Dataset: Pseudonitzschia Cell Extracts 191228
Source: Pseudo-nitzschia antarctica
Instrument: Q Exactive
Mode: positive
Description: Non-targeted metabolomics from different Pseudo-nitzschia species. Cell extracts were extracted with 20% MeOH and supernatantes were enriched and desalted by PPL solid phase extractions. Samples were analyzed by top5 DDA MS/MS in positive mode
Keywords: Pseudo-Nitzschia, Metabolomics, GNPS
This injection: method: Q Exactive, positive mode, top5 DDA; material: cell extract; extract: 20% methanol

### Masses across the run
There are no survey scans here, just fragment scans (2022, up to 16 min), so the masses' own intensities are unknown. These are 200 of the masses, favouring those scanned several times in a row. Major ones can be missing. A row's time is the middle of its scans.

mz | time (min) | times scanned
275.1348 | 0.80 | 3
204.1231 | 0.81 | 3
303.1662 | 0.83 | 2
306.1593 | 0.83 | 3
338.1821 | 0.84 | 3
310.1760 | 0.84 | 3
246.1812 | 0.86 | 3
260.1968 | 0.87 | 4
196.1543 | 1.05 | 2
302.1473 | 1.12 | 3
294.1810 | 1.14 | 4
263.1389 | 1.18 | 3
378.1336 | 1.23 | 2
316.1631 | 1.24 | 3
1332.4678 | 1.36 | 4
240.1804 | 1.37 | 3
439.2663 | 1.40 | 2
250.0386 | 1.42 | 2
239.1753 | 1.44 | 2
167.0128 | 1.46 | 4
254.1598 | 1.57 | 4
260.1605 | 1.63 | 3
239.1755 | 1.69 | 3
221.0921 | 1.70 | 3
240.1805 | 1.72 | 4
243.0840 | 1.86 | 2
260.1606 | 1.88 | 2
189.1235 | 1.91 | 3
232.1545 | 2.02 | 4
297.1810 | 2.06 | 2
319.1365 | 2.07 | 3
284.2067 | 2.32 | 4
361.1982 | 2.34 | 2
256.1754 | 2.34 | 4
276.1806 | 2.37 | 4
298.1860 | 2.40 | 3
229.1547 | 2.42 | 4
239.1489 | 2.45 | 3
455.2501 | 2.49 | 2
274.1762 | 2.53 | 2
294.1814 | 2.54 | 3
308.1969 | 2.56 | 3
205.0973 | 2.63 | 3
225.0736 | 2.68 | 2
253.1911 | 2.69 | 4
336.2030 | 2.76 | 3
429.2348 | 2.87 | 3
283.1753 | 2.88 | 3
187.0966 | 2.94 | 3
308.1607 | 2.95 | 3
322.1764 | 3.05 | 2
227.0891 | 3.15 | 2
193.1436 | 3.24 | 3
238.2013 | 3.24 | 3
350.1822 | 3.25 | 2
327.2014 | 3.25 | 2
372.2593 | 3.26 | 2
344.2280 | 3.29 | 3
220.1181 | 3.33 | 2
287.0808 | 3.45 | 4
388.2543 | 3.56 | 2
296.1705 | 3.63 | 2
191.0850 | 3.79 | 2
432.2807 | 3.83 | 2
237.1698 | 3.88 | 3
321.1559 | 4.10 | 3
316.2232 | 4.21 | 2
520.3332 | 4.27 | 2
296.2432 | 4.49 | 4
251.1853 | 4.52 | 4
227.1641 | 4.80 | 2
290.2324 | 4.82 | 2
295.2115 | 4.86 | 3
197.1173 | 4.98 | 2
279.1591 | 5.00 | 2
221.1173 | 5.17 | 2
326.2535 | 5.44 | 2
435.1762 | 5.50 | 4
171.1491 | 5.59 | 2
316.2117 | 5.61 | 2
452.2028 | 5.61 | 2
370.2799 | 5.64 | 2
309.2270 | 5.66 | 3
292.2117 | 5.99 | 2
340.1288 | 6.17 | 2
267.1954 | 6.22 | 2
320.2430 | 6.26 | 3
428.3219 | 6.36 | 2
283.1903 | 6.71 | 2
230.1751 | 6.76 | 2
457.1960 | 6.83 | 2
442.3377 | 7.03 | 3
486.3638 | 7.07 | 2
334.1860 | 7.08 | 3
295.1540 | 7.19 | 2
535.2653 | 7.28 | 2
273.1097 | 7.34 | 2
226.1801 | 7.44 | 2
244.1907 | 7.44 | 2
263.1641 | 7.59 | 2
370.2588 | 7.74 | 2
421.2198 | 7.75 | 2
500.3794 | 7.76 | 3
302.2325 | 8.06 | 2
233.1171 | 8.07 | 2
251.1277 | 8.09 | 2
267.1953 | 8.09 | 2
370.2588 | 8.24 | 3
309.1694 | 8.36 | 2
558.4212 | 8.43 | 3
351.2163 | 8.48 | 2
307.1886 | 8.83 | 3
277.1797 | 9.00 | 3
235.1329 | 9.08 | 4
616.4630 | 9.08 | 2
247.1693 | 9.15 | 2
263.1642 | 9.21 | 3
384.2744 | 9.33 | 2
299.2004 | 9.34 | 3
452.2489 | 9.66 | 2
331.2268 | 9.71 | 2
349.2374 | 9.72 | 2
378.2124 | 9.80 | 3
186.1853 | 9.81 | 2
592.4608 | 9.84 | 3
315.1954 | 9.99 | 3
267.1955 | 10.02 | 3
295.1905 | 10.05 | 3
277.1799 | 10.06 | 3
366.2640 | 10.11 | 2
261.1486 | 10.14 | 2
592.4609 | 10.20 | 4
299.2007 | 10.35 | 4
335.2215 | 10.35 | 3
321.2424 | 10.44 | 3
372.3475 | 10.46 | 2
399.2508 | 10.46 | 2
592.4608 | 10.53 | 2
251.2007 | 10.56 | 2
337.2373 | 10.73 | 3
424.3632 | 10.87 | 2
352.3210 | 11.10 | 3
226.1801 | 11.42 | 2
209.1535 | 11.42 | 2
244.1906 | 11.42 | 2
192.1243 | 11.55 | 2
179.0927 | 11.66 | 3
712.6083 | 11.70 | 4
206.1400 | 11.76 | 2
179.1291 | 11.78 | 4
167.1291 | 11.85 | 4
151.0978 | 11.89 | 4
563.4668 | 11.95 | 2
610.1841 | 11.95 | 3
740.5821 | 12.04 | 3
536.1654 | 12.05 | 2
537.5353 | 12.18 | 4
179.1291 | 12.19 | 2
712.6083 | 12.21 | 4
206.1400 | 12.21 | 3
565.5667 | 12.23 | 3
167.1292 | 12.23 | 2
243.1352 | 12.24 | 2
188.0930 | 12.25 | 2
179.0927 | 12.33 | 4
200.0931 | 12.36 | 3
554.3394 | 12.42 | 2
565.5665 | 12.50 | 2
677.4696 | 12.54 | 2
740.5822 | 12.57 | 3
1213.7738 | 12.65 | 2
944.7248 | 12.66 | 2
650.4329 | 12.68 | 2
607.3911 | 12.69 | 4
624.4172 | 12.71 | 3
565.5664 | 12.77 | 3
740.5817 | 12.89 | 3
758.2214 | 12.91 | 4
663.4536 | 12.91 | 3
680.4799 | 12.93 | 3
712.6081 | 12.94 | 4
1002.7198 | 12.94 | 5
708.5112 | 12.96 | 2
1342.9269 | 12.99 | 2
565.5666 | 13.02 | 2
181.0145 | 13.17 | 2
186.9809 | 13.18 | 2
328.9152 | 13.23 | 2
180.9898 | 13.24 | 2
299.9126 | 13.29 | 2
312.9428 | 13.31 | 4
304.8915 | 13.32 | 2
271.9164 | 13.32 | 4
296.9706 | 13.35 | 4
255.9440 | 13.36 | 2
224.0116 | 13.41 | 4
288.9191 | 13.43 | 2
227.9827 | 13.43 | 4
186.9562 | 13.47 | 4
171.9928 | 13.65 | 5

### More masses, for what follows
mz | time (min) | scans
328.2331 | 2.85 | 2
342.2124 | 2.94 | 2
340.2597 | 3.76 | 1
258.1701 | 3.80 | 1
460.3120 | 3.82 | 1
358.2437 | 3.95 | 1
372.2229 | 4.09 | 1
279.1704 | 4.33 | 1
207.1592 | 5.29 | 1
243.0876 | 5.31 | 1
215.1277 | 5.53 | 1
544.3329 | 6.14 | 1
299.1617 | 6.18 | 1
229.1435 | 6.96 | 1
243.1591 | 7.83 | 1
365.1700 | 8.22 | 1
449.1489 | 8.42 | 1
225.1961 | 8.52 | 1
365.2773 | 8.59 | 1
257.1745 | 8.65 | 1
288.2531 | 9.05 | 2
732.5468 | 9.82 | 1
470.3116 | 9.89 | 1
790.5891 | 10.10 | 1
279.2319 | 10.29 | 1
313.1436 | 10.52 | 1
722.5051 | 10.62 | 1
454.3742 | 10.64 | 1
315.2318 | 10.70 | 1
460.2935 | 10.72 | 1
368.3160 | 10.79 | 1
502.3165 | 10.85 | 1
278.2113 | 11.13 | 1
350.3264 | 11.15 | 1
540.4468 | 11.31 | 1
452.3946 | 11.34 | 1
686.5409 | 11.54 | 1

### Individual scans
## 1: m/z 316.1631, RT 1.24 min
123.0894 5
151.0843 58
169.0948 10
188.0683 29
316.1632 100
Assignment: Tentatively Lysylphenylalanine, NCCCCC(N)C(=O)NC(Cc1ccccc1)C(=O)O or a related isomer (C15H23N3O3, [M+Na]+). Confidence 0.61.
Fragment ions: 316.1632 C15H23N3NaO3+ precursor | 188.0683 C9H11NNaO2+ | 169.0948 C6H14N2NaO2+ | 151.0843 C6H12N2NaO+ | 123.0894 C5H12N2Na+

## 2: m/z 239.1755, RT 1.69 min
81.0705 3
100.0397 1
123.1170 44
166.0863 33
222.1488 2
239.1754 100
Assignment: [M+H]+ of C13H22N2O2; best candidate, uncertain: 1-(2,2,6,6-tetramethylpiperidin-4-yl)pyrrolidine-2,5-dione, CC1(C)CC(N2C(=O)CCC2=O)CC(C)(C)N1. Confidence 0.54.
Chance of each structure for C13H22N2O2 [M+H]+: 1-(2,2,6,6-tetramethylpiperidin-4-yl)pyrrolidine-2,5-dione, CC1(C)CC(N2C(=O)CCC2=O)CC(C)(C)N1 (0.54) | other (0.46)
Fragment ions: 239.1754 C13H23N2O2+ precursor | 222.1488 C13H20NO2+ | 166.0863 C9H12NO2+ | 123.1170 C9H15+ | 81.0705 C6H9+

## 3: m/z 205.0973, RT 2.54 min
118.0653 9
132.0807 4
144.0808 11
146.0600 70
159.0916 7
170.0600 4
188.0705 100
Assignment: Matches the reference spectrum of Tryptophan. Formula C11H12N2O2, ion [M+H]+, structure OC(=O)C(N)Cc1c[nH]c2ccccc12. The spectrum does not separate it from O=C(O)CNCc1c[nH]c2ccccc12.
Fragment ions: 188.0705 C11H10NO2+ | 170.0600 C11H8NO+ | 159.0916 C10H11N2+ | 146.0600 C9H8NO+ | 144.0808 C10H10N+ | 132.0807 C9H10N+ | 118.0653 C8H8N+

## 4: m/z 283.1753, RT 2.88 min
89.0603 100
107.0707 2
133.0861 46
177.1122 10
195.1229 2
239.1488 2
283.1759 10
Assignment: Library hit: Hexaethylene glycol; C12H26O7; [M+H]+; OCCOCCOCCOCCOCCOCCO.
Fragment ions: 283.1759 C12H27O7+ precursor | 239.1488 C10H23O6+ | 195.1229 C8H19O5+ (piece *OCCOCCOCCOCCO) | 177.1122 C8H17O4+ (piece *CCOCCOCCOCCO) | 133.0861 C6H13O3+ (piece *CCOCCOCCO) | 89.0603 C4H9O2+ (piece *CCOCCO)

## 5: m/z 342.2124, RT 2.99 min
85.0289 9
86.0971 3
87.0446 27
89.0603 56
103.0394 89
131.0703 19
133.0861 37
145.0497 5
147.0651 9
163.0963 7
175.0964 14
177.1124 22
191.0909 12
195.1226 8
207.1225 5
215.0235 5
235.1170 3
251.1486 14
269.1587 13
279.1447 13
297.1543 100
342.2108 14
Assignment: Tentatively CCOC(=O)COCCOCCOCCOCCOCCO or a related isomer (C14H28O8, [M+NH4]+). Confidence 0.51.
Chance of each structure for C14H28O8 [M+NH4]+: CCOC(=O)COCCOCCOCCOCCOCCO (0.42) | other (0.58)
Fragment ions: 342.2108 C14H32NO8+ precursor | 297.1543 C12H25O8+ | 279.1447 C12H23O7+ | 207.1225 C9H19O5+ | 195.1226 C8H19O5+ | 177.1124 C8H17O4+ | 175.0964 C8H15O4+ | 163.0963 C7H15O4+ | 147.0651 C6H11O4+ | 145.0497 C6H9O4+ | 133.0861 C6H13O3+ | 131.0703 C6H11O3+ | 103.0394 C4H7O3+ | 89.0603 C4H9O2+ | 87.0446 C4H7O2+ | 85.0289 C4H5O2+

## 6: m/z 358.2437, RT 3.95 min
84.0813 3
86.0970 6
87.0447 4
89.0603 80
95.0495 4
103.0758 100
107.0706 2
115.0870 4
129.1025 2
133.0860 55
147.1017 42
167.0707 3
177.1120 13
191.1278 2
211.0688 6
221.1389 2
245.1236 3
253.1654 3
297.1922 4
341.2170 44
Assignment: [M+NH4]+ of C15H32O8, probably COCCOCCOCCOCCOCCOCCOCCO. Confidence 0.75.
Chance of each structure for C15H32O8 [M+NH4]+: COCCOCCOCCOCCOCCOCCOCCO (0.75) | other (0.25)
Fragment ions: 341.2170 C15H33O8+ | 297.1922 C13H29O7+ | 177.1120 C8H17O4+ | 147.1017 C7H15O3+ (piece *CCOCCOCCOC) | 133.0860 C6H13O3+ | 103.0758 C5H11O2+ (piece *CCOCCOC) | 89.0603 C4H9O2+

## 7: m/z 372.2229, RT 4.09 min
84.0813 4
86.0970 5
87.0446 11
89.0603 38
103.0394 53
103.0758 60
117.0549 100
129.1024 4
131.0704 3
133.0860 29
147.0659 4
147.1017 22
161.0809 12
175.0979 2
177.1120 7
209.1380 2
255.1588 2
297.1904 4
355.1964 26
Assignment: [M+NH4]+ of C15H30O9, probably COC(=O)COCCOCCOCCOCCOCCOCCO. Confidence 0.71.
Chance of each structure for C15H30O9 [M+NH4]+: COC(=O)COCCOCCOCCOCCOCCOCCO (0.71) | O=C(O)CCOCCOCCOCCOCCOCCOCCO (0.05) | other (0.24)
Fragment ions: 355.1964 C15H31O9+ | 177.1120 C8H17O4+ (piece *CCOCCOCCOCCO) | 161.0809 C7H13O4+ | 147.1017 C7H15O3+ | 133.0860 C6H13O3+ (piece *CCOCCOCCO) | 117.0549 C5H9O3+ | 103.0758 C5H11O2+ | 103.0394 C4H7O3+ | 89.0603 C4H9O2+ (piece *CCOCCO) | 87.0446 C4H7O2+

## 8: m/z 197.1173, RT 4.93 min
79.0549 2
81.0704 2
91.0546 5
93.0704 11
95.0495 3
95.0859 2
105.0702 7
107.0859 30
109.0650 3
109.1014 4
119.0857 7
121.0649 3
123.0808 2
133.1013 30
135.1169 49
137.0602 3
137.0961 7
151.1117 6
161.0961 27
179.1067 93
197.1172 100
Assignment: [M+H]+, C11H16O3, CC1(C)CC(O)CC2(C)OC(=O)C=C12, Loliolide [level 2].
Fragment ions: 197.1172 C11H17O3+ precursor | 179.1067 C11H15O2+ | 161.0961 C11H13O+ | 151.1117 C10H15O+ | 137.0961 C9H13O+ | 137.0602 C8H9O2+ | 135.1169 C10H15+ | 133.1013 C10H13+ | 123.0808 C8H11O+ | 121.0649 C8H9O+ | 119.0857 C9H11+ | 109.1014 C8H13+ | 109.0650 C7H9O+ | 107.0859 C8H11+ | 105.0702 C8H9+ | 95.0859 C7H11+ | 95.0495 C6H7O+ | 93.0704 C7H9+ | 91.0546 C7H7+ | 81.0704 C6H9+ | 79.0549 C6H7+

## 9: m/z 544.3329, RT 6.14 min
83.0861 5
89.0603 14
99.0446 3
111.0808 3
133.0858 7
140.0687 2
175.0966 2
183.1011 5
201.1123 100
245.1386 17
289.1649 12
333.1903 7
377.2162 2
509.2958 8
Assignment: [M+NH4]+ of C24H46O12; best candidate, uncertain: O=C(CCCCCCC(=O)OCCOCCOCCOCCO)OCCOCCOCCOCCO. Confidence 0.62. Class: Fatty Acyls.
Chance of each structure for C24H46O12 [M+NH4]+: O=C(CCCCCCC(=O)OCCOCCOCCOCCO)OCCOCCOCCOCCO (0.62) | other (0.38)
Fragment ions: 509.2958 C24H45O11+ | 289.1649 C14H25O6+ | 245.1386 C12H21O5+ | 201.1123 C10H17O4+ | 133.0858 C6H13O3+ | 89.0603 C4H9O2+ | 83.0861 C6H11+

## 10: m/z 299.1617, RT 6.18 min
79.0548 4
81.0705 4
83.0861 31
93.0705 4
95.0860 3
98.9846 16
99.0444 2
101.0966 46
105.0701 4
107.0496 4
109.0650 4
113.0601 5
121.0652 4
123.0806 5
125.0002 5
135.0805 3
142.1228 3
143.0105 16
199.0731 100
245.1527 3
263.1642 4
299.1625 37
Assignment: [M+H]+ of C12H27O6P; best candidate, uncertain: Bis(2-butoxyethyl) hydrogen phosphate, CCCCOCCOP(=O)(O)OCCOCCCC. Confidence 0.59.
Chance of each structure for C12H27O6P [M+H]+: Bis(2-butoxyethyl) hydrogen phosphate, CCCCOCCOP(=O)(O)OCCOCCCC (0.59) | other (0.41)
Fragment ions: 299.1625 C12H28O6P+ precursor | 199.0731 C6H16O5P+ | 143.0105 C2H8O5P+ | 125.0002 C2H6O4P+ | 123.0806 C8H11O+ | 121.0652 C8H9O+ | 113.0601 C6H9O2+ | 107.0496 C7H7O+ | 105.0701 C8H9+ | 101.0966 C6H13O+ | 98.9846 H4O4P+ | 83.0861 C6H11+

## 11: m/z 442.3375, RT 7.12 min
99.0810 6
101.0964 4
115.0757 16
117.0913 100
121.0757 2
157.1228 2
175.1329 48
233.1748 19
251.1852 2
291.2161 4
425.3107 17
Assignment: [M+NH4]+ of C21H44O8, probably PPG (7), CC(O)COC(C)COC(C)COC(C)COC(C)COC(C)COC(C)CO. Confidence 0.76. Class: Organooxygen compounds.
Chance of each structure for C21H44O8 [M+NH4]+: PPG (7), CC(O)COC(C)COC(C)COC(C)COC(C)COC(C)COC(C)CO (0.76) | CC(O)COCC(C)OCC(C)OCC(C)OCC(C)OCC(C)OCC(C)O (0.04) | other (0.20)
Fragment ions: 425.3107 C21H45O8+ | 233.1748 C12H25O4+ | 175.1329 C9H19O3+ | 117.0913 C6H13O2+ | 115.0757 C6H11O2+ | 101.0964 C6H13O+ | 99.0810 C6H11O+

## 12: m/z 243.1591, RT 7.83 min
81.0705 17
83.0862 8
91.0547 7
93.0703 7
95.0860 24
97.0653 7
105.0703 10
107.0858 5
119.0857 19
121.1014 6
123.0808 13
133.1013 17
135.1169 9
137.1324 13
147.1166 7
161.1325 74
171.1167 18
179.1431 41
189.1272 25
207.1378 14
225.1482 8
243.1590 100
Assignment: Tentatively the lipid FA 13:2;O2 (C13H22O4, [M+H]+). Confidence 0.51.
Fragment ions: 243.1590 C13H23O4+ precursor | 225.1482 C13H21O3+ | 207.1378 C13H19O2+ | 189.1272 C13H17O+ | 179.1431 C12H19O+ | 171.1167 C13H15+ | 161.1325 C12H17+ | 147.1166 C11H15+ | 137.1324 C10H17+ | 135.1169 C10H15+ | 133.1013 C10H13+ | 123.0808 C8H11O+ | 121.1014 C9H13+ | 119.0857 C9H11+ | 107.0858 C8H11+ | 105.0703 C8H9+ | 97.0653 C6H9O+ | 95.0860 C7H11+ | 93.0703 C7H9+ | 91.0547 C7H7+ | 83.0862 C6H11+ | 81.0705 C6H9+

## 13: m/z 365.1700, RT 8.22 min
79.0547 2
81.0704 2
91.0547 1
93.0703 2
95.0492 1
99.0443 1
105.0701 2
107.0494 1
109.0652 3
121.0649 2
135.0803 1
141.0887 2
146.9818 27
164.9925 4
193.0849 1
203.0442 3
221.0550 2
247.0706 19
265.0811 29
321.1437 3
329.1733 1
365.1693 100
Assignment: [M+Na]+ of C14H31O7P, probably bis(2-butoxyethyl) 2-hydroxyethyl phosphate, CCCCOCCOP(=O)(OCCO)OCCOCCCC. Confidence 0.71.
Chance of each structure for C14H31O7P [M+Na]+: bis(2-butoxyethyl) 2-hydroxyethyl phosphate, CCCCOCCOP(=O)(OCCO)OCCOCCCC (0.71) | other (0.29)
Fragment ions: 365.1693 C14H31NaO7P+ precursor | 329.1733 C13H30O7P+ | 321.1437 C12H27NaO6P+ | 265.0811 C8H19NaO6P+ | 247.0706 C8H17NaO5P+ | 221.0550 C6H15NaO5P+ | 203.0442 C6H13NaO4P+ | 164.9925 C2H7NaO5P+ | 146.9818 C2H5NaO4P+ | 141.0887 C6H14NaO2+ | 135.0803 C9H11O+ | 121.0649 C8H9O+ | 109.0652 C7H9O+ | 107.0494 C7H7O+ | 105.0701 C8H9+ | 93.0703 C7H9+ | 91.0547 C7H7+ | 81.0704 C6H9+ | 79.0547 C6H7+

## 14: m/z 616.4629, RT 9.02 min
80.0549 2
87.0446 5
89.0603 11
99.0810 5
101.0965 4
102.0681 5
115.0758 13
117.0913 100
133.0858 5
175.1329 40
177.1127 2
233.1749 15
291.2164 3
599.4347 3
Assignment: [M+NH4]+ of C30H62O11: PPG (10), CC(O)COC(C)COC(C)COC(C)COC(C)COC(C)COC(C)COC(C)COC(C)COC(C)CO, or an isomer much like it. Confidence 0.93.
Chance of each structure for C30H62O11 [M+NH4]+: PPG (10), CC(O)COC(C)COC(C)COC(C)COC(C)COC(C)COC(C)COC(C)COC(C)COC(C)CO (0.47) | CC(O)COC(C)COC(C)COC(C)COC(C)COCC(C)OCC(C)OCC(C)OCC(C)OCC(C)O (0.10) | other (0.43)
Fragment ions: 233.1749 C12H25O4+ | 175.1329 C9H19O3+ | 133.0858 C6H13O3+ | 117.0913 C6H13O2+ | 115.0758 C6H11O2+ | 101.0965 C6H13O+ | 99.0810 C6H11O+ | 89.0603 C4H9O2+ | 87.0446 C4H7O2+

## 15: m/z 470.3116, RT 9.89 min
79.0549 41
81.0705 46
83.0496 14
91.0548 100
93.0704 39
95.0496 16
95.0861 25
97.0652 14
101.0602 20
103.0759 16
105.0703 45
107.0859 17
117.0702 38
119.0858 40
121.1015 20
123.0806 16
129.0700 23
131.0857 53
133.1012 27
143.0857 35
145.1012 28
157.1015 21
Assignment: Tentatively the lipid MG 22:5;O3 (C25H40O7, [M+NH4]+). Confidence 0.53.
Fragment ions: 157.1015 C12H13+ | 145.1012 C11H13+ | 143.0857 C11H11+ | 133.1012 C10H13+ | 131.0857 C10H11+ | 129.0700 C10H9+ | 123.0806 C8H11O+ | 121.1015 C9H13+ | 119.0858 C9H11+ | 117.0702 C9H9+ | 107.0859 C8H11+ | 105.0703 C8H9+ | 103.0759 C5H11O2+ | 101.0602 C5H9O2+ | 97.0652 C6H9O+ | 95.0861 C7H11+ | 95.0496 C6H7O+ | 93.0704 C7H9+ | 91.0548 C7H7+ | 83.0496 C5H7O+ | 81.0705 C6H9+ | 79.0549 C6H7+

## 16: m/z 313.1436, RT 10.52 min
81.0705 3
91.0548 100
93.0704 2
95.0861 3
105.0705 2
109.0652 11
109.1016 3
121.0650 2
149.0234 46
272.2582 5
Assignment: [M+H]+ of C19H20O4: Benzyl butyl phthalate, CCCCOC(=O)c1ccccc1C(=O)OCc1ccccc1, or an isomer much like it. Confidence 0.90.
Fragment ions: 149.0234 C8H5O3+ | 109.0652 C7H9O+ | 91.0548 C7H7+

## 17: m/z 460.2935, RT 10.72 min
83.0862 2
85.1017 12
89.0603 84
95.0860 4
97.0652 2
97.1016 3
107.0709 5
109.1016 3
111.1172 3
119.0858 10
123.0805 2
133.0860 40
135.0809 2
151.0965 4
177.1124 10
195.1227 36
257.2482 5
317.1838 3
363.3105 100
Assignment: Likely CCCCCCCCCCCCOCCOCCOCCOCCOS(=O)(=O)O or a close isomer (C20H42O8S, [M+NH4]+). Confidence 0.75.
Fragment ions: 363.3105 C20H43O5+ | 257.2482 C16H33O2+ | 195.1227 C8H19O5+ | 177.1124 C8H17O4+ | 151.0965 C6H15O4+ | 133.0860 C6H13O3+ | 119.0858 C9H11+ | 107.0709 C4H11O3+ | 89.0603 C4H9O2+ | 85.1017 C6H13+

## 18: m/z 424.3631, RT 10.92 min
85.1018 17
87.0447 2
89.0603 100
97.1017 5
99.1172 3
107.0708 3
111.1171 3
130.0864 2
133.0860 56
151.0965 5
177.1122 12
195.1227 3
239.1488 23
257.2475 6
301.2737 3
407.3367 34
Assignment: Likely Laureth-5, CCCCCCCCCCCCOCCOCCOCCOCCOCCO or a close isomer (C22H46O6, [M+NH4]+). Confidence 0.82.
Fragment ions: 407.3367 C22H47O6+ | 239.1488 C10H23O6+ | 151.0965 C6H15O4+ | 97.1017 C7H13+ | 85.1018 C6H13+

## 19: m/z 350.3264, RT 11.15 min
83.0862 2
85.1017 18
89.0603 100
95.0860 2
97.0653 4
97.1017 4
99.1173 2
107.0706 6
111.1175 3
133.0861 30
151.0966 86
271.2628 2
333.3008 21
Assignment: Tentatively 2-[2-(2-tridecoxyethoxy)ethoxy]ethanol, CCCCCCCCCCCCCOCCOCCOCCO or a related isomer (C19H40O4, [M+NH4]+). Confidence 0.56.
Fragment ions: 333.3008 C19H41O4+ | 151.0966 C6H15O4+ | 107.0706 C4H11O3+ | 97.0653 C6H9O+ | 85.1017 C6H13+

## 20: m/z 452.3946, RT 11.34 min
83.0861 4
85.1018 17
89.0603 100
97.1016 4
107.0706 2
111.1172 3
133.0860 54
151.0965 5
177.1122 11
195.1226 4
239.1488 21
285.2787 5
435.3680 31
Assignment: Tentatively CCCCCCCCCCCCCCOCCOCCOCCOCCOCCO or a related isomer (C24H50O6, [M+NH4]+). Confidence 0.54.
Fragment ions: 435.3680 C24H51O6+ | 239.1488 C10H23O6+ | 151.0965 C6H15O4+ | 97.1016 C7H13+ | 85.1018 C6H13+

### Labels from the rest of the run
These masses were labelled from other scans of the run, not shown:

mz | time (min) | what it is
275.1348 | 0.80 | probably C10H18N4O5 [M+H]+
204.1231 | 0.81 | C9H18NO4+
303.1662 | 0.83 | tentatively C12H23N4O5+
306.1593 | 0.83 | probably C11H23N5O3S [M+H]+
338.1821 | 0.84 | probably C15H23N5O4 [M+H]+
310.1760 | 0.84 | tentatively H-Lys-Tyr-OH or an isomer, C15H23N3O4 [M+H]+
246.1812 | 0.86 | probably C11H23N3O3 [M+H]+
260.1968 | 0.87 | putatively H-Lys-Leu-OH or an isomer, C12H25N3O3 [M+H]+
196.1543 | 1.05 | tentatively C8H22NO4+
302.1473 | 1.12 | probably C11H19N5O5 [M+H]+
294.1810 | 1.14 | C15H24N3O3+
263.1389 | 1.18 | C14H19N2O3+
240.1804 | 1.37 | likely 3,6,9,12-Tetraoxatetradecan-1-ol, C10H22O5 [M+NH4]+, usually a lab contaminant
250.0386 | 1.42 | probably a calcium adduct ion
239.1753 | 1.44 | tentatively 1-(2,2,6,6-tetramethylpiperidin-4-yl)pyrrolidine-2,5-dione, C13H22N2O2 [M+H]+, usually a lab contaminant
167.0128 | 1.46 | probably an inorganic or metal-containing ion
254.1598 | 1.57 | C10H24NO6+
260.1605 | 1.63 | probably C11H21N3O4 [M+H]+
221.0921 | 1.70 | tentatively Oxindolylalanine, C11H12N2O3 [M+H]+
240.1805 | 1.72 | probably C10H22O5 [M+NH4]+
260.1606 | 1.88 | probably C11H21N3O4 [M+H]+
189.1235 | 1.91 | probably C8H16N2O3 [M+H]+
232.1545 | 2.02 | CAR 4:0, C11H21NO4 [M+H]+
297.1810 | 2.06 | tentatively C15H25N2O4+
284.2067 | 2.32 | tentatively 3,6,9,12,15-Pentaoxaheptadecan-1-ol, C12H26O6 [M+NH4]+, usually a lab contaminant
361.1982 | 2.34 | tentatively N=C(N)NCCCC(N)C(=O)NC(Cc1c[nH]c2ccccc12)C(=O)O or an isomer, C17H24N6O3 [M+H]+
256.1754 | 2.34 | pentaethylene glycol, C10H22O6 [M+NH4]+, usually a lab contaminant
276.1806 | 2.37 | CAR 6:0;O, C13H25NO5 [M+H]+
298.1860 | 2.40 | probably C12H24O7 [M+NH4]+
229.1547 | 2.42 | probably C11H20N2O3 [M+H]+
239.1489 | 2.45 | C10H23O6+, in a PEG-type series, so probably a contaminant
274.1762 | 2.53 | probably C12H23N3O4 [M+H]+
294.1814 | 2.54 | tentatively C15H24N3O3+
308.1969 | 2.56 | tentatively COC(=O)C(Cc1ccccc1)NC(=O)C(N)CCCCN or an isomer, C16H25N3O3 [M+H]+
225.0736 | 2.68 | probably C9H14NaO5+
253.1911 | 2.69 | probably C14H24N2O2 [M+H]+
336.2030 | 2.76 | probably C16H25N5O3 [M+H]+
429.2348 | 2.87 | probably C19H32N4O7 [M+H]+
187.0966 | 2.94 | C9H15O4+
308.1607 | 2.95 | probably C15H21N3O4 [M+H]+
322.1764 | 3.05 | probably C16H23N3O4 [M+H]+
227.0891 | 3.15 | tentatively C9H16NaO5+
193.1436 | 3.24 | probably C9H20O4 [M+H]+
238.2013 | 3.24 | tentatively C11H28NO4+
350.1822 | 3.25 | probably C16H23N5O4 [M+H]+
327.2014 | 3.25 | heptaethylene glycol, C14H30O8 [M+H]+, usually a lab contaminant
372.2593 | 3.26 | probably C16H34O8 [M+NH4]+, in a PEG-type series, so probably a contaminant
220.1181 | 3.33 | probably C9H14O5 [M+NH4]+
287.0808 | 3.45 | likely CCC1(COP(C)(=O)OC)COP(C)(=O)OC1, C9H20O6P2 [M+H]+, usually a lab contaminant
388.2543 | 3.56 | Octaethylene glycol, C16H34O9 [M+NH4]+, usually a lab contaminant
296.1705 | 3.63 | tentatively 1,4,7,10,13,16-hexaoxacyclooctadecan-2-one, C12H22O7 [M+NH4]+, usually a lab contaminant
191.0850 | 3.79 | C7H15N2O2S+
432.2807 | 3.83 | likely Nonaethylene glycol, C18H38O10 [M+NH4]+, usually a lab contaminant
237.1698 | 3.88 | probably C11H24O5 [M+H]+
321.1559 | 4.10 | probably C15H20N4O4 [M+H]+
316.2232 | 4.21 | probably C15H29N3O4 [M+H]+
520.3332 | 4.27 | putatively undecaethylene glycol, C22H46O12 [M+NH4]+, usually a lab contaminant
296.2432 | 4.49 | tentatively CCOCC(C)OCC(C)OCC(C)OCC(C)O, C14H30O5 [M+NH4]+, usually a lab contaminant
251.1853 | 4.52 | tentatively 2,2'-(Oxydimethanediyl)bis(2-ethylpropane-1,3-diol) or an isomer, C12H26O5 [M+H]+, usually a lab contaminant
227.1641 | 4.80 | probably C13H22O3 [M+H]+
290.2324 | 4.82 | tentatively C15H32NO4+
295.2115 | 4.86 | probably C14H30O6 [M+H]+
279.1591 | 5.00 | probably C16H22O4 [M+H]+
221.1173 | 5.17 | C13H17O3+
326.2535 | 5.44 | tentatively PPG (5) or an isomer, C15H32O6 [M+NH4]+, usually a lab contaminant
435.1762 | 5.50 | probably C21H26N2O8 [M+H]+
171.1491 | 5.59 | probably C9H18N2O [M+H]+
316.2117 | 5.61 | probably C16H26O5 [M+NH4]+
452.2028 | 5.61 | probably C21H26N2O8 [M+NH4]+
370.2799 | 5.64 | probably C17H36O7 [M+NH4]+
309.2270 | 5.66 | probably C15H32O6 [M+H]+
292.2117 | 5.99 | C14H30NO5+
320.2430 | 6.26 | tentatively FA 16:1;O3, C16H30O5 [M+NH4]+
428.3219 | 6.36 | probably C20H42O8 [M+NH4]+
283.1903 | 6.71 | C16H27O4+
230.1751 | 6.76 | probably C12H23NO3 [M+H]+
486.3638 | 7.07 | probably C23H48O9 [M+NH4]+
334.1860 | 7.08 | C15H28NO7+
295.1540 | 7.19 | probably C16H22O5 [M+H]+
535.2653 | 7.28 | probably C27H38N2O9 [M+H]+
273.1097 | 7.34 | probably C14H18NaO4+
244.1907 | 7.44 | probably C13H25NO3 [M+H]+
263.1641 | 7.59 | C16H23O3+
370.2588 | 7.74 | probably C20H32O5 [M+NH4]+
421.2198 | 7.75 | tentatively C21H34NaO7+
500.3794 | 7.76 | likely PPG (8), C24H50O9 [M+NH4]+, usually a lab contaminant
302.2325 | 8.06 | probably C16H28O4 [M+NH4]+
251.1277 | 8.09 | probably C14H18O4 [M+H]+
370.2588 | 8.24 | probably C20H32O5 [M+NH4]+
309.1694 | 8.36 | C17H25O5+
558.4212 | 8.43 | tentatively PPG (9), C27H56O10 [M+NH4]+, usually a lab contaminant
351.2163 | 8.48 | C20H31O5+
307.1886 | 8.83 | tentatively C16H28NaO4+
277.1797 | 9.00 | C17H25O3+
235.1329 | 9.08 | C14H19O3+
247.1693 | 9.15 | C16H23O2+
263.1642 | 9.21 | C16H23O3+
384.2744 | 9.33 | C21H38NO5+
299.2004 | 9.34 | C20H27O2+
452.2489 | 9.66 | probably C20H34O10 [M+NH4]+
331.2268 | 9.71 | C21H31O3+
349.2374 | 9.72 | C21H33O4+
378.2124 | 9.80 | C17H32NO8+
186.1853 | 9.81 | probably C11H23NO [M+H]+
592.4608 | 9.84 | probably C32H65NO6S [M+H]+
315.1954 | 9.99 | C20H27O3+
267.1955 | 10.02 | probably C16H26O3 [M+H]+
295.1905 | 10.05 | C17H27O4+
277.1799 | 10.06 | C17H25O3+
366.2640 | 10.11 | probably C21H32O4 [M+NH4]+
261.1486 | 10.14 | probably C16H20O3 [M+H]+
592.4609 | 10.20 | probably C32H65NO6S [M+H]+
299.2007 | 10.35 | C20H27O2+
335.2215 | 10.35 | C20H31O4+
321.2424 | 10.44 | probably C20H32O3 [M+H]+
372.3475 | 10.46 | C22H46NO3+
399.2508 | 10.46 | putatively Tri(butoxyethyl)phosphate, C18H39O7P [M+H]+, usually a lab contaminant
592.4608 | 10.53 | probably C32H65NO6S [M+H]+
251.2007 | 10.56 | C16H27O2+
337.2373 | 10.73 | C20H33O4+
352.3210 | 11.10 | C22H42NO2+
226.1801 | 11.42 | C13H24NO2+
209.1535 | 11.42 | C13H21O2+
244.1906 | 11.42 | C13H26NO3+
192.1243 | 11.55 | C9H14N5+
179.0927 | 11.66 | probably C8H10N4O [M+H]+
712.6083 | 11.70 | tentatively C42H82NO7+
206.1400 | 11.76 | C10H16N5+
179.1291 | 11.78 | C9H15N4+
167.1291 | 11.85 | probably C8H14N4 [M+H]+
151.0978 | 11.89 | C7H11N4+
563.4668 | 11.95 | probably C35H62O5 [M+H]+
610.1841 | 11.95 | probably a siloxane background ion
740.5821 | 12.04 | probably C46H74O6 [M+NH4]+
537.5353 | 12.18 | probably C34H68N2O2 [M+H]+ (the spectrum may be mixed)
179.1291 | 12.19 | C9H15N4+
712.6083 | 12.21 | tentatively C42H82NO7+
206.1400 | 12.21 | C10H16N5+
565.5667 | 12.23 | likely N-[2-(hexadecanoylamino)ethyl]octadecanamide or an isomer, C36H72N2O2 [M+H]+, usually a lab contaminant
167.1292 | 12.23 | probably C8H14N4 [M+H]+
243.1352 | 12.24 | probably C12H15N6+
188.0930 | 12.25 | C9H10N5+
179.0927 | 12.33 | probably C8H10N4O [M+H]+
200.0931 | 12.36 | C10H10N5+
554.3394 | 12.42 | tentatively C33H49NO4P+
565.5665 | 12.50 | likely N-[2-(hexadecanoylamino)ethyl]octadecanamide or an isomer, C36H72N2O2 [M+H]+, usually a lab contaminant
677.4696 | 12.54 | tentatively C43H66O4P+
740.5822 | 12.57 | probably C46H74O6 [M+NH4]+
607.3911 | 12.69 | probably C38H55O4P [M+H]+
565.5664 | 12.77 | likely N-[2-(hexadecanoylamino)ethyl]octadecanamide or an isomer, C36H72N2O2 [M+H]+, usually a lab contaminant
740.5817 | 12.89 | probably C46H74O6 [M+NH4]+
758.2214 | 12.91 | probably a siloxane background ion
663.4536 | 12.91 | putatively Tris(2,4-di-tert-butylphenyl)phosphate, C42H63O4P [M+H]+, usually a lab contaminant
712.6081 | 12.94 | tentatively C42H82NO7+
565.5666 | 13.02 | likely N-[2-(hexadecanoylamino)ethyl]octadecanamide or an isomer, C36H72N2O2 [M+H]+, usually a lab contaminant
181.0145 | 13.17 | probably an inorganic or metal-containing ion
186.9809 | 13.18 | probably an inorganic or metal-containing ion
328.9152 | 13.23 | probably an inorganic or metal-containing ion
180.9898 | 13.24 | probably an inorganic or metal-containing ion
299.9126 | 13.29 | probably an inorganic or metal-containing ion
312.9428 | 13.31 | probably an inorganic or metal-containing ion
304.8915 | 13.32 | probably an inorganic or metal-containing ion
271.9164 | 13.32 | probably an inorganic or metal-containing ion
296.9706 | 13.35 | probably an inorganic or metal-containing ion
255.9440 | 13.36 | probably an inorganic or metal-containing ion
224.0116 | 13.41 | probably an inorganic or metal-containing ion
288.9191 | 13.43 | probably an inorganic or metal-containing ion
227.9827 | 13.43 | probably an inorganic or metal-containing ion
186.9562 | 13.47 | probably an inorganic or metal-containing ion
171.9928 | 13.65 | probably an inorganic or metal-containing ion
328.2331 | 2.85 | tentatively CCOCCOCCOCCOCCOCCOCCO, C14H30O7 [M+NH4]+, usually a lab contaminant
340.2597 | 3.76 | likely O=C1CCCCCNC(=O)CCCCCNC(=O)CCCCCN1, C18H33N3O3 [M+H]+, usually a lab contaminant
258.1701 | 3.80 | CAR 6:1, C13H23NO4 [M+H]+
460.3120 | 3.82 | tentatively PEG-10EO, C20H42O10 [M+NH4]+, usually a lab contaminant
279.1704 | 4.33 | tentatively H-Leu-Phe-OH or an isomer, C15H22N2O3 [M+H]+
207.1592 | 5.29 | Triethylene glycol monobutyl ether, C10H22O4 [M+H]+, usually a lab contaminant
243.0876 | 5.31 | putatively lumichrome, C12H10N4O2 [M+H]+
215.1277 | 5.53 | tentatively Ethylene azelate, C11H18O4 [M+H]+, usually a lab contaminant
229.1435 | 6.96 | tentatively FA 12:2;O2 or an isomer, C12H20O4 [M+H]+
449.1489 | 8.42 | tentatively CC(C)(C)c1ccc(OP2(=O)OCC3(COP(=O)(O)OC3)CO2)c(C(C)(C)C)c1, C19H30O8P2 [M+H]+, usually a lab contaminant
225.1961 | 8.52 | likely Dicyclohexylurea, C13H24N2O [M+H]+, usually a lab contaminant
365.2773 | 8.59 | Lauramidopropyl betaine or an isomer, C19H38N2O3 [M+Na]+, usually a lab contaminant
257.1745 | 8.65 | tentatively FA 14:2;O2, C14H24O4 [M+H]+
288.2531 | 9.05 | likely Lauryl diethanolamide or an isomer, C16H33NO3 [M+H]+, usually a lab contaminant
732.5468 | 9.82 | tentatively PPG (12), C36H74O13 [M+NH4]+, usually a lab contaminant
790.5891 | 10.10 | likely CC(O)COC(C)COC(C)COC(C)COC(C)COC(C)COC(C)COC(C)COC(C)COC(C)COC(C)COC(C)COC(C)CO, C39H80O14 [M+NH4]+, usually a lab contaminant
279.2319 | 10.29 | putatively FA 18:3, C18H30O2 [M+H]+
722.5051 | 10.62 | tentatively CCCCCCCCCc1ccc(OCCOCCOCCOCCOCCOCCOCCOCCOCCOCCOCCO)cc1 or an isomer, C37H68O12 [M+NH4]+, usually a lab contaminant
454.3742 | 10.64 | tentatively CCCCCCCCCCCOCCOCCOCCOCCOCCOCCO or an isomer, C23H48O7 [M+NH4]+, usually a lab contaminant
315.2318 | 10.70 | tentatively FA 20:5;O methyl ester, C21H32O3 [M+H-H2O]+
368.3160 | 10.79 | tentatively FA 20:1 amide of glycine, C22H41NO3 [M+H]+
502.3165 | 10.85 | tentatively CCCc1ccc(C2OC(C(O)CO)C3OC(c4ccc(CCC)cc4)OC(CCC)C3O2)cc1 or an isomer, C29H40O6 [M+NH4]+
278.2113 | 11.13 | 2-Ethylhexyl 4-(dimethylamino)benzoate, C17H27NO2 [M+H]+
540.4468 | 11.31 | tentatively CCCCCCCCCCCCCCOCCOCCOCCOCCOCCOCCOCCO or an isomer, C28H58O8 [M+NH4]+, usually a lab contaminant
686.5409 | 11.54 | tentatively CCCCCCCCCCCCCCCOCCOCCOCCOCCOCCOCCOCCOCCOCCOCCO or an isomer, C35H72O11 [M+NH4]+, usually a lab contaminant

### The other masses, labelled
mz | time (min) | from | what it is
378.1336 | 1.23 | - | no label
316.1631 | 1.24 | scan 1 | tentatively Lysylphenylalanine or an isomer, C15H23N3O3 [M+Na]+
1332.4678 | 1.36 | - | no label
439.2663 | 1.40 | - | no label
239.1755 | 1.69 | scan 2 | tentatively 1-(2,2,6,6-tetramethylpiperidin-4-yl)pyrrolidine-2,5-dione, C13H22N2O2 [M+H]+, usually a lab contaminant
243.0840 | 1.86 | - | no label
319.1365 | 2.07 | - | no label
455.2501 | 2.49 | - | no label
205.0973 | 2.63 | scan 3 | putatively Tryptophan or an isomer, C11H12N2O2 [M+H]+
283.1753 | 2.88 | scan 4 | putatively Hexaethylene glycol, C12H26O7 [M+H]+, usually a lab contaminant
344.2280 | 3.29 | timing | probably [M+NH4]+ of the molecule that gives 327.2014 (heptaethylene glycol), usually a lab contaminant
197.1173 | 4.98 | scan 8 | putatively Loliolide, C11H16O3 [M+H]+
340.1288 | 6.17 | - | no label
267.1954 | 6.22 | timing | probably [M+H-2H2O]+ of the molecule that gives 320.2430 (tentatively FA 16:1;O3)
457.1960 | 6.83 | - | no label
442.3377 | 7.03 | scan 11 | likely PPG (7), C21H44O8 [M+NH4]+, usually a lab contaminant
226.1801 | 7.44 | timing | probably [M+H-H2O]+ of the molecule that gives 244.1907 (C13H25NO3)
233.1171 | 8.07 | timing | probably [M+H-H2O]+ of the molecule that gives 251.1277 (C14H18O4)
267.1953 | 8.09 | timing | probably [M+H-H2O]+ of the molecule that gives 302.2325 (C16H28O4)
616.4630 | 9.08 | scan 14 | PPG (10) or an isomer, C30H62O11 [M+NH4]+, usually a lab contaminant
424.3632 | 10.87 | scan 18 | likely Laureth-5 or an isomer, C22H46O6 [M+NH4]+, usually a lab contaminant
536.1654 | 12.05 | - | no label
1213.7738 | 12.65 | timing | probably [2M+H]+ of the molecule that gives 607.3911 (C38H55O4P)
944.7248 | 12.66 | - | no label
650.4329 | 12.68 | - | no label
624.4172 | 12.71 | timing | probably [M+NH4]+ of the molecule that gives 607.3911 (C38H55O4P)
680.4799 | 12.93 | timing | probably [M+NH4]+ of the molecule that gives 663.4536 (putatively Tris(2,4-di-tert-butylphenyl)phosphate), usually a lab contaminant
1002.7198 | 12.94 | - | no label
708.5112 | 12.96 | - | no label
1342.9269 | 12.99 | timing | probably [2M+NH4]+ of the molecule that gives 663.4536 (putatively Tris(2,4-di-tert-butylphenyl)phosphate), usually a lab contaminant
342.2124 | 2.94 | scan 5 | tentatively CCOC(=O)COCCOCCOCCOCCOCCO or an isomer, C14H28O8 [M+NH4]+, usually a lab contaminant
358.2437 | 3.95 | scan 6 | likely COCCOCCOCCOCCOCCOCCOCCO, C15H32O8 [M+NH4]+, usually a lab contaminant
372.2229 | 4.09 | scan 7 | likely COC(=O)COCCOCCOCCOCCOCCOCCO, C15H30O9 [M+NH4]+, usually a lab contaminant
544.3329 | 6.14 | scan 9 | tentatively O=C(CCCCCCC(=O)OCCOCCOCCOCCO)OCCOCCOCCOCCO, C24H46O12 [M+NH4]+, usually a lab contaminant
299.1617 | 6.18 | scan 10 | tentatively Bis(2-butoxyethyl) hydrogen phosphate, C12H27O6P [M+H]+, usually a lab contaminant
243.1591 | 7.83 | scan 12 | tentatively FA 13:2;O2, C13H22O4 [M+H]+
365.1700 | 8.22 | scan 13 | likely bis(2-butoxyethyl) 2-hydroxyethyl phosphate, C14H31O7P [M+Na]+, usually a lab contaminant
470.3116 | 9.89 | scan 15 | tentatively MG 22:5;O3, C25H40O7 [M+NH4]+
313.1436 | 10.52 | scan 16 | Benzyl butyl phthalate or an isomer, C19H20O4 [M+H]+, usually a lab contaminant
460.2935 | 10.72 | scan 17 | likely CCCCCCCCCCCCOCCOCCOCCOCCOS(=O)(=O)O or an isomer, C20H42O8S [M+NH4]+, usually a lab contaminant
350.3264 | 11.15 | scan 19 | tentatively 2-[2-(2-tridecoxyethoxy)ethoxy]ethanol or an isomer, C19H40O4 [M+NH4]+, usually a lab contaminant
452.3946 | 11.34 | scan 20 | tentatively CCCCCCCCCCCCCCOCCOCCOCCOCCOCCO or an isomer, C24H50O6 [M+NH4]+, usually a lab contaminant

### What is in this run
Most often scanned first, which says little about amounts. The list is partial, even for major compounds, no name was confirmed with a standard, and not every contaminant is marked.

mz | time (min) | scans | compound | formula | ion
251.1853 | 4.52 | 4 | tentatively 2,2'-(Oxydimethanediyl)bis(2-ethylpropane-1,3-diol) or an isomer, usually a lab contaminant | C12H26O5 | [M+H]+
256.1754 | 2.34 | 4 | pentaethylene glycol, usually a lab contaminant | C10H22O6 | [M+NH4]+
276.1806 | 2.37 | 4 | CAR 6:0;O | C13H25NO5 | [M+H]+
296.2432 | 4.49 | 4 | tentatively CCOCC(C)OCC(C)OCC(C)OCC(C)O, usually a lab contaminant | C14H30O5 | [M+NH4]+
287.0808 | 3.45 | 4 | likely CCC1(COP(C)(=O)OC)COP(C)(=O)OC1, usually a lab contaminant | C9H20O6P2 | [M+H]+
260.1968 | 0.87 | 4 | putatively H-Lys-Leu-OH or an isomer | C12H25N3O3 | [M+H]+
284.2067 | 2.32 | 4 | tentatively 3,6,9,12,15-Pentaoxaheptadecan-1-ol, usually a lab contaminant | C12H26O6 | [M+NH4]+
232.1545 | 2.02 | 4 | CAR 4:0 | C11H21NO4 | [M+H]+
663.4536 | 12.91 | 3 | putatively Tris(2,4-di-tert-butylphenyl)phosphate, usually a lab contaminant | C42H63O4P | [M+H]+
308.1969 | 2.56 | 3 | tentatively COC(=O)C(Cc1ccccc1)NC(=O)C(N)CCCCN or an isomer | C16H25N3O3 | [M+H]+
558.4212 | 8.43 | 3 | tentatively PPG (9), usually a lab contaminant | C27H56O10 | [M+NH4]+
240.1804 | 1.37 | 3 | likely 3,6,9,12-Tetraoxatetradecan-1-ol, usually a lab contaminant | C10H22O5 | [M+NH4]+
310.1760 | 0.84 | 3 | tentatively H-Lys-Tyr-OH or an isomer | C15H23N3O4 | [M+H]+
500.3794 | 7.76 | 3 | likely PPG (8), usually a lab contaminant | C24H50O9 | [M+NH4]+
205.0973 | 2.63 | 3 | putatively Tryptophan or an isomer | C11H12N2O2 | [M+H]+
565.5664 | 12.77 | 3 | likely N-[2-(hexadecanoylamino)ethyl]octadecanamide or an isomer, usually a lab contaminant | C36H72N2O2 | [M+H]+
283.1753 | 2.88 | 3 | putatively Hexaethylene glycol, usually a lab contaminant | C12H26O7 | [M+H]+
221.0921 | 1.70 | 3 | tentatively Oxindolylalanine | C11H12N2O3 | [M+H]+
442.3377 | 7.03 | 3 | likely PPG (7), usually a lab contaminant | C21H44O8 | [M+NH4]+
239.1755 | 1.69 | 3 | tentatively 1-(2,2,6,6-tetramethylpiperidin-4-yl)pyrrolidine-2,5-dione, usually a lab contaminant | C13H22N2O2 | [M+H]+
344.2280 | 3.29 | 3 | heptaethylene glycol, usually a lab contaminant | C14H30O8 | probably [M+NH4]+
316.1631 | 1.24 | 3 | tentatively Lysylphenylalanine or an isomer | C15H23N3O3 | [M+Na]+
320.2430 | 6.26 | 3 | tentatively FA 16:1;O3 | C16H30O5 | [M+NH4]+
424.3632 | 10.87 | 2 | likely Laureth-5 or an isomer, usually a lab contaminant | C22H46O6 | [M+NH4]+
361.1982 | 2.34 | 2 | tentatively N=C(N)NCCCC(N)C(=O)NC(Cc1c[nH]c2ccccc12)C(=O)O or an isomer | C17H24N6O3 | [M+H]+
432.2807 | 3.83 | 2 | likely Nonaethylene glycol, usually a lab contaminant | C18H38O10 | [M+NH4]+
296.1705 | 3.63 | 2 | tentatively 1,4,7,10,13,16-hexaoxacyclooctadecan-2-one, usually a lab contaminant | C12H22O7 | [M+NH4]+
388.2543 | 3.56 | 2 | Octaethylene glycol, usually a lab contaminant | C16H34O9 | [M+NH4]+
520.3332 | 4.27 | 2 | putatively undecaethylene glycol, usually a lab contaminant | C22H46O12 | [M+NH4]+
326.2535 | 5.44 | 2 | tentatively PPG (5) or an isomer, usually a lab contaminant | C15H32O6 | [M+NH4]+
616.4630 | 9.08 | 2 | PPG (10) or an isomer, usually a lab contaminant | C30H62O11 | [M+NH4]+
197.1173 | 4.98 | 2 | putatively Loliolide | C11H16O3 | [M+H]+
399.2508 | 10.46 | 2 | putatively Tri(butoxyethyl)phosphate, usually a lab contaminant | C18H39O7P | [M+H]+
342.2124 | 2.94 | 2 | tentatively CCOC(=O)COCCOCCOCCOCCOCCO or an isomer, usually a lab contaminant | C14H28O8 | [M+NH4]+
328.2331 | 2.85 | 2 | tentatively CCOCCOCCOCCOCCOCCOCCO, usually a lab contaminant | C14H30O7 | [M+NH4]+
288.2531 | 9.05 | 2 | likely Lauryl diethanolamide or an isomer, usually a lab contaminant | C16H33NO3 | [M+H]+
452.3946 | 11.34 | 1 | tentatively CCCCCCCCCCCCCCOCCOCCOCCOCCOCCO or an isomer, usually a lab contaminant | C24H50O6 | [M+NH4]+
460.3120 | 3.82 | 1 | tentatively PEG-10EO, usually a lab contaminant | C20H42O10 | [M+NH4]+
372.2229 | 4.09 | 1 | likely COC(=O)COCCOCCOCCOCCOCCOCCO, usually a lab contaminant | C15H30O9 | [M+NH4]+
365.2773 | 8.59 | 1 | Lauramidopropyl betaine or an isomer, usually a lab contaminant | C19H38N2O3 | [M+Na]+
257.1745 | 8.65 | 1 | tentatively FA 14:2;O2 | C14H24O4 | [M+H]+
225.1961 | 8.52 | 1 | likely Dicyclohexylurea, usually a lab contaminant | C13H24N2O | [M+H]+
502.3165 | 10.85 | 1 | tentatively CCCc1ccc(C2OC(C(O)CO)C3OC(c4ccc(CCC)cc4)OC(CCC)C3O2)cc1 or an isomer | C29H40O6 | [M+NH4]+
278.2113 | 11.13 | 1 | 2-Ethylhexyl 4-(dimethylamino)benzoate | C17H27NO2 | [M+H]+
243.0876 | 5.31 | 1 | putatively lumichrome | C12H10N4O2 | [M+H]+
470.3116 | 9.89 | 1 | tentatively MG 22:5;O3 | C25H40O7 | [M+NH4]+
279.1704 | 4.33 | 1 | tentatively H-Leu-Phe-OH or an isomer | C15H22N2O3 | [M+H]+
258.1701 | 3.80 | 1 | CAR 6:1 | C13H23NO4 | [M+H]+
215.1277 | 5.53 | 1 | tentatively Ethylene azelate, usually a lab contaminant | C11H18O4 | [M+H]+
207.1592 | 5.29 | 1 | Triethylene glycol monobutyl ether, usually a lab contaminant | C10H22O4 | [M+H]+
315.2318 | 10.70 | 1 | tentatively FA 20:5;O methyl ester | C21H32O3 | [M+H-H2O]+
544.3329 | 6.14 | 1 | tentatively O=C(CCCCCCC(=O)OCCOCCOCCOCCO)OCCOCCOCCOCCO, usually a lab contaminant | C24H46O12 | [M+NH4]+
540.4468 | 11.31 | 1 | tentatively CCCCCCCCCCCCCCOCCOCCOCCOCCOCCOCCOCCO or an isomer, usually a lab contaminant | C28H58O8 | [M+NH4]+
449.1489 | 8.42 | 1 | tentatively CC(C)(C)c1ccc(OP2(=O)OCC3(COP(=O)(O)OC3)CO2)c(C(C)(C)C)c1, usually a lab contaminant | C19H30O8P2 | [M+H]+
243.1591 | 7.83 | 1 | tentatively FA 13:2;O2 | C13H22O4 | [M+H]+
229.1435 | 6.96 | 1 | tentatively FA 12:2;O2 or an isomer | C12H20O4 | [M+H]+
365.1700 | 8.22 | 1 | likely bis(2-butoxyethyl) 2-hydroxyethyl phosphate, usually a lab contaminant | C14H31O7P | [M+Na]+
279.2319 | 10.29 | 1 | putatively FA 18:3 | C18H30O2 | [M+H]+
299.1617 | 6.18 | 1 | tentatively Bis(2-butoxyethyl) hydrogen phosphate, usually a lab contaminant | C12H27O6P | [M+H]+
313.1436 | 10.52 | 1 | Benzyl butyl phthalate or an isomer, usually a lab contaminant | C19H20O4 | [M+H]+
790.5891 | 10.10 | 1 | likely CC(O)COC(C)COC(C)COC(C)COC(C)COC(C)COC(C)COC(C)COC(C)COC(C)COC(C)COC(C)COC(C)CO, usually a lab contaminant | C39H80O14 | [M+NH4]+
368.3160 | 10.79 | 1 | tentatively FA 20:1 amide of glycine | C22H41NO3 | [M+H]+
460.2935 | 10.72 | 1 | likely CCCCCCCCCCCCOCCOCCOCCOCCOS(=O)(=O)O or an isomer, usually a lab contaminant | C20H42O8S | [M+NH4]+
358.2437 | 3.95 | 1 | likely COCCOCCOCCOCCOCCOCCOCCO, usually a lab contaminant | C15H32O8 | [M+NH4]+
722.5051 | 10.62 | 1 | tentatively CCCCCCCCCc1ccc(OCCOCCOCCOCCOCCOCCOCCOCCOCCOCCOCCO)cc1 or an isomer, usually a lab contaminant | C37H68O12 | [M+NH4]+
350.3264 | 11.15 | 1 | tentatively 2-[2-(2-tridecoxyethoxy)ethoxy]ethanol or an isomer, usually a lab contaminant | C19H40O4 | [M+NH4]+
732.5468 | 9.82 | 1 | tentatively PPG (12), usually a lab contaminant | C36H74O13 | [M+NH4]+
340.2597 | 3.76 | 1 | likely O=C1CCCCCNC(=O)CCCCCNC(=O)CCCCCN1, usually a lab contaminant | C18H33N3O3 | [M+H]+
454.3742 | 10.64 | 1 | tentatively CCCCCCCCCCCOCCOCCOCCOCCOCCOCCO or an isomer, usually a lab contaminant | C23H48O7 | [M+NH4]+
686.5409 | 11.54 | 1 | tentatively CCCCCCCCCCCCCCCOCCOCCOCCOCCOCCOCCOCCOCCOCCOCCO or an isomer, usually a lab contaminant | C35H72O11 | [M+NH4]+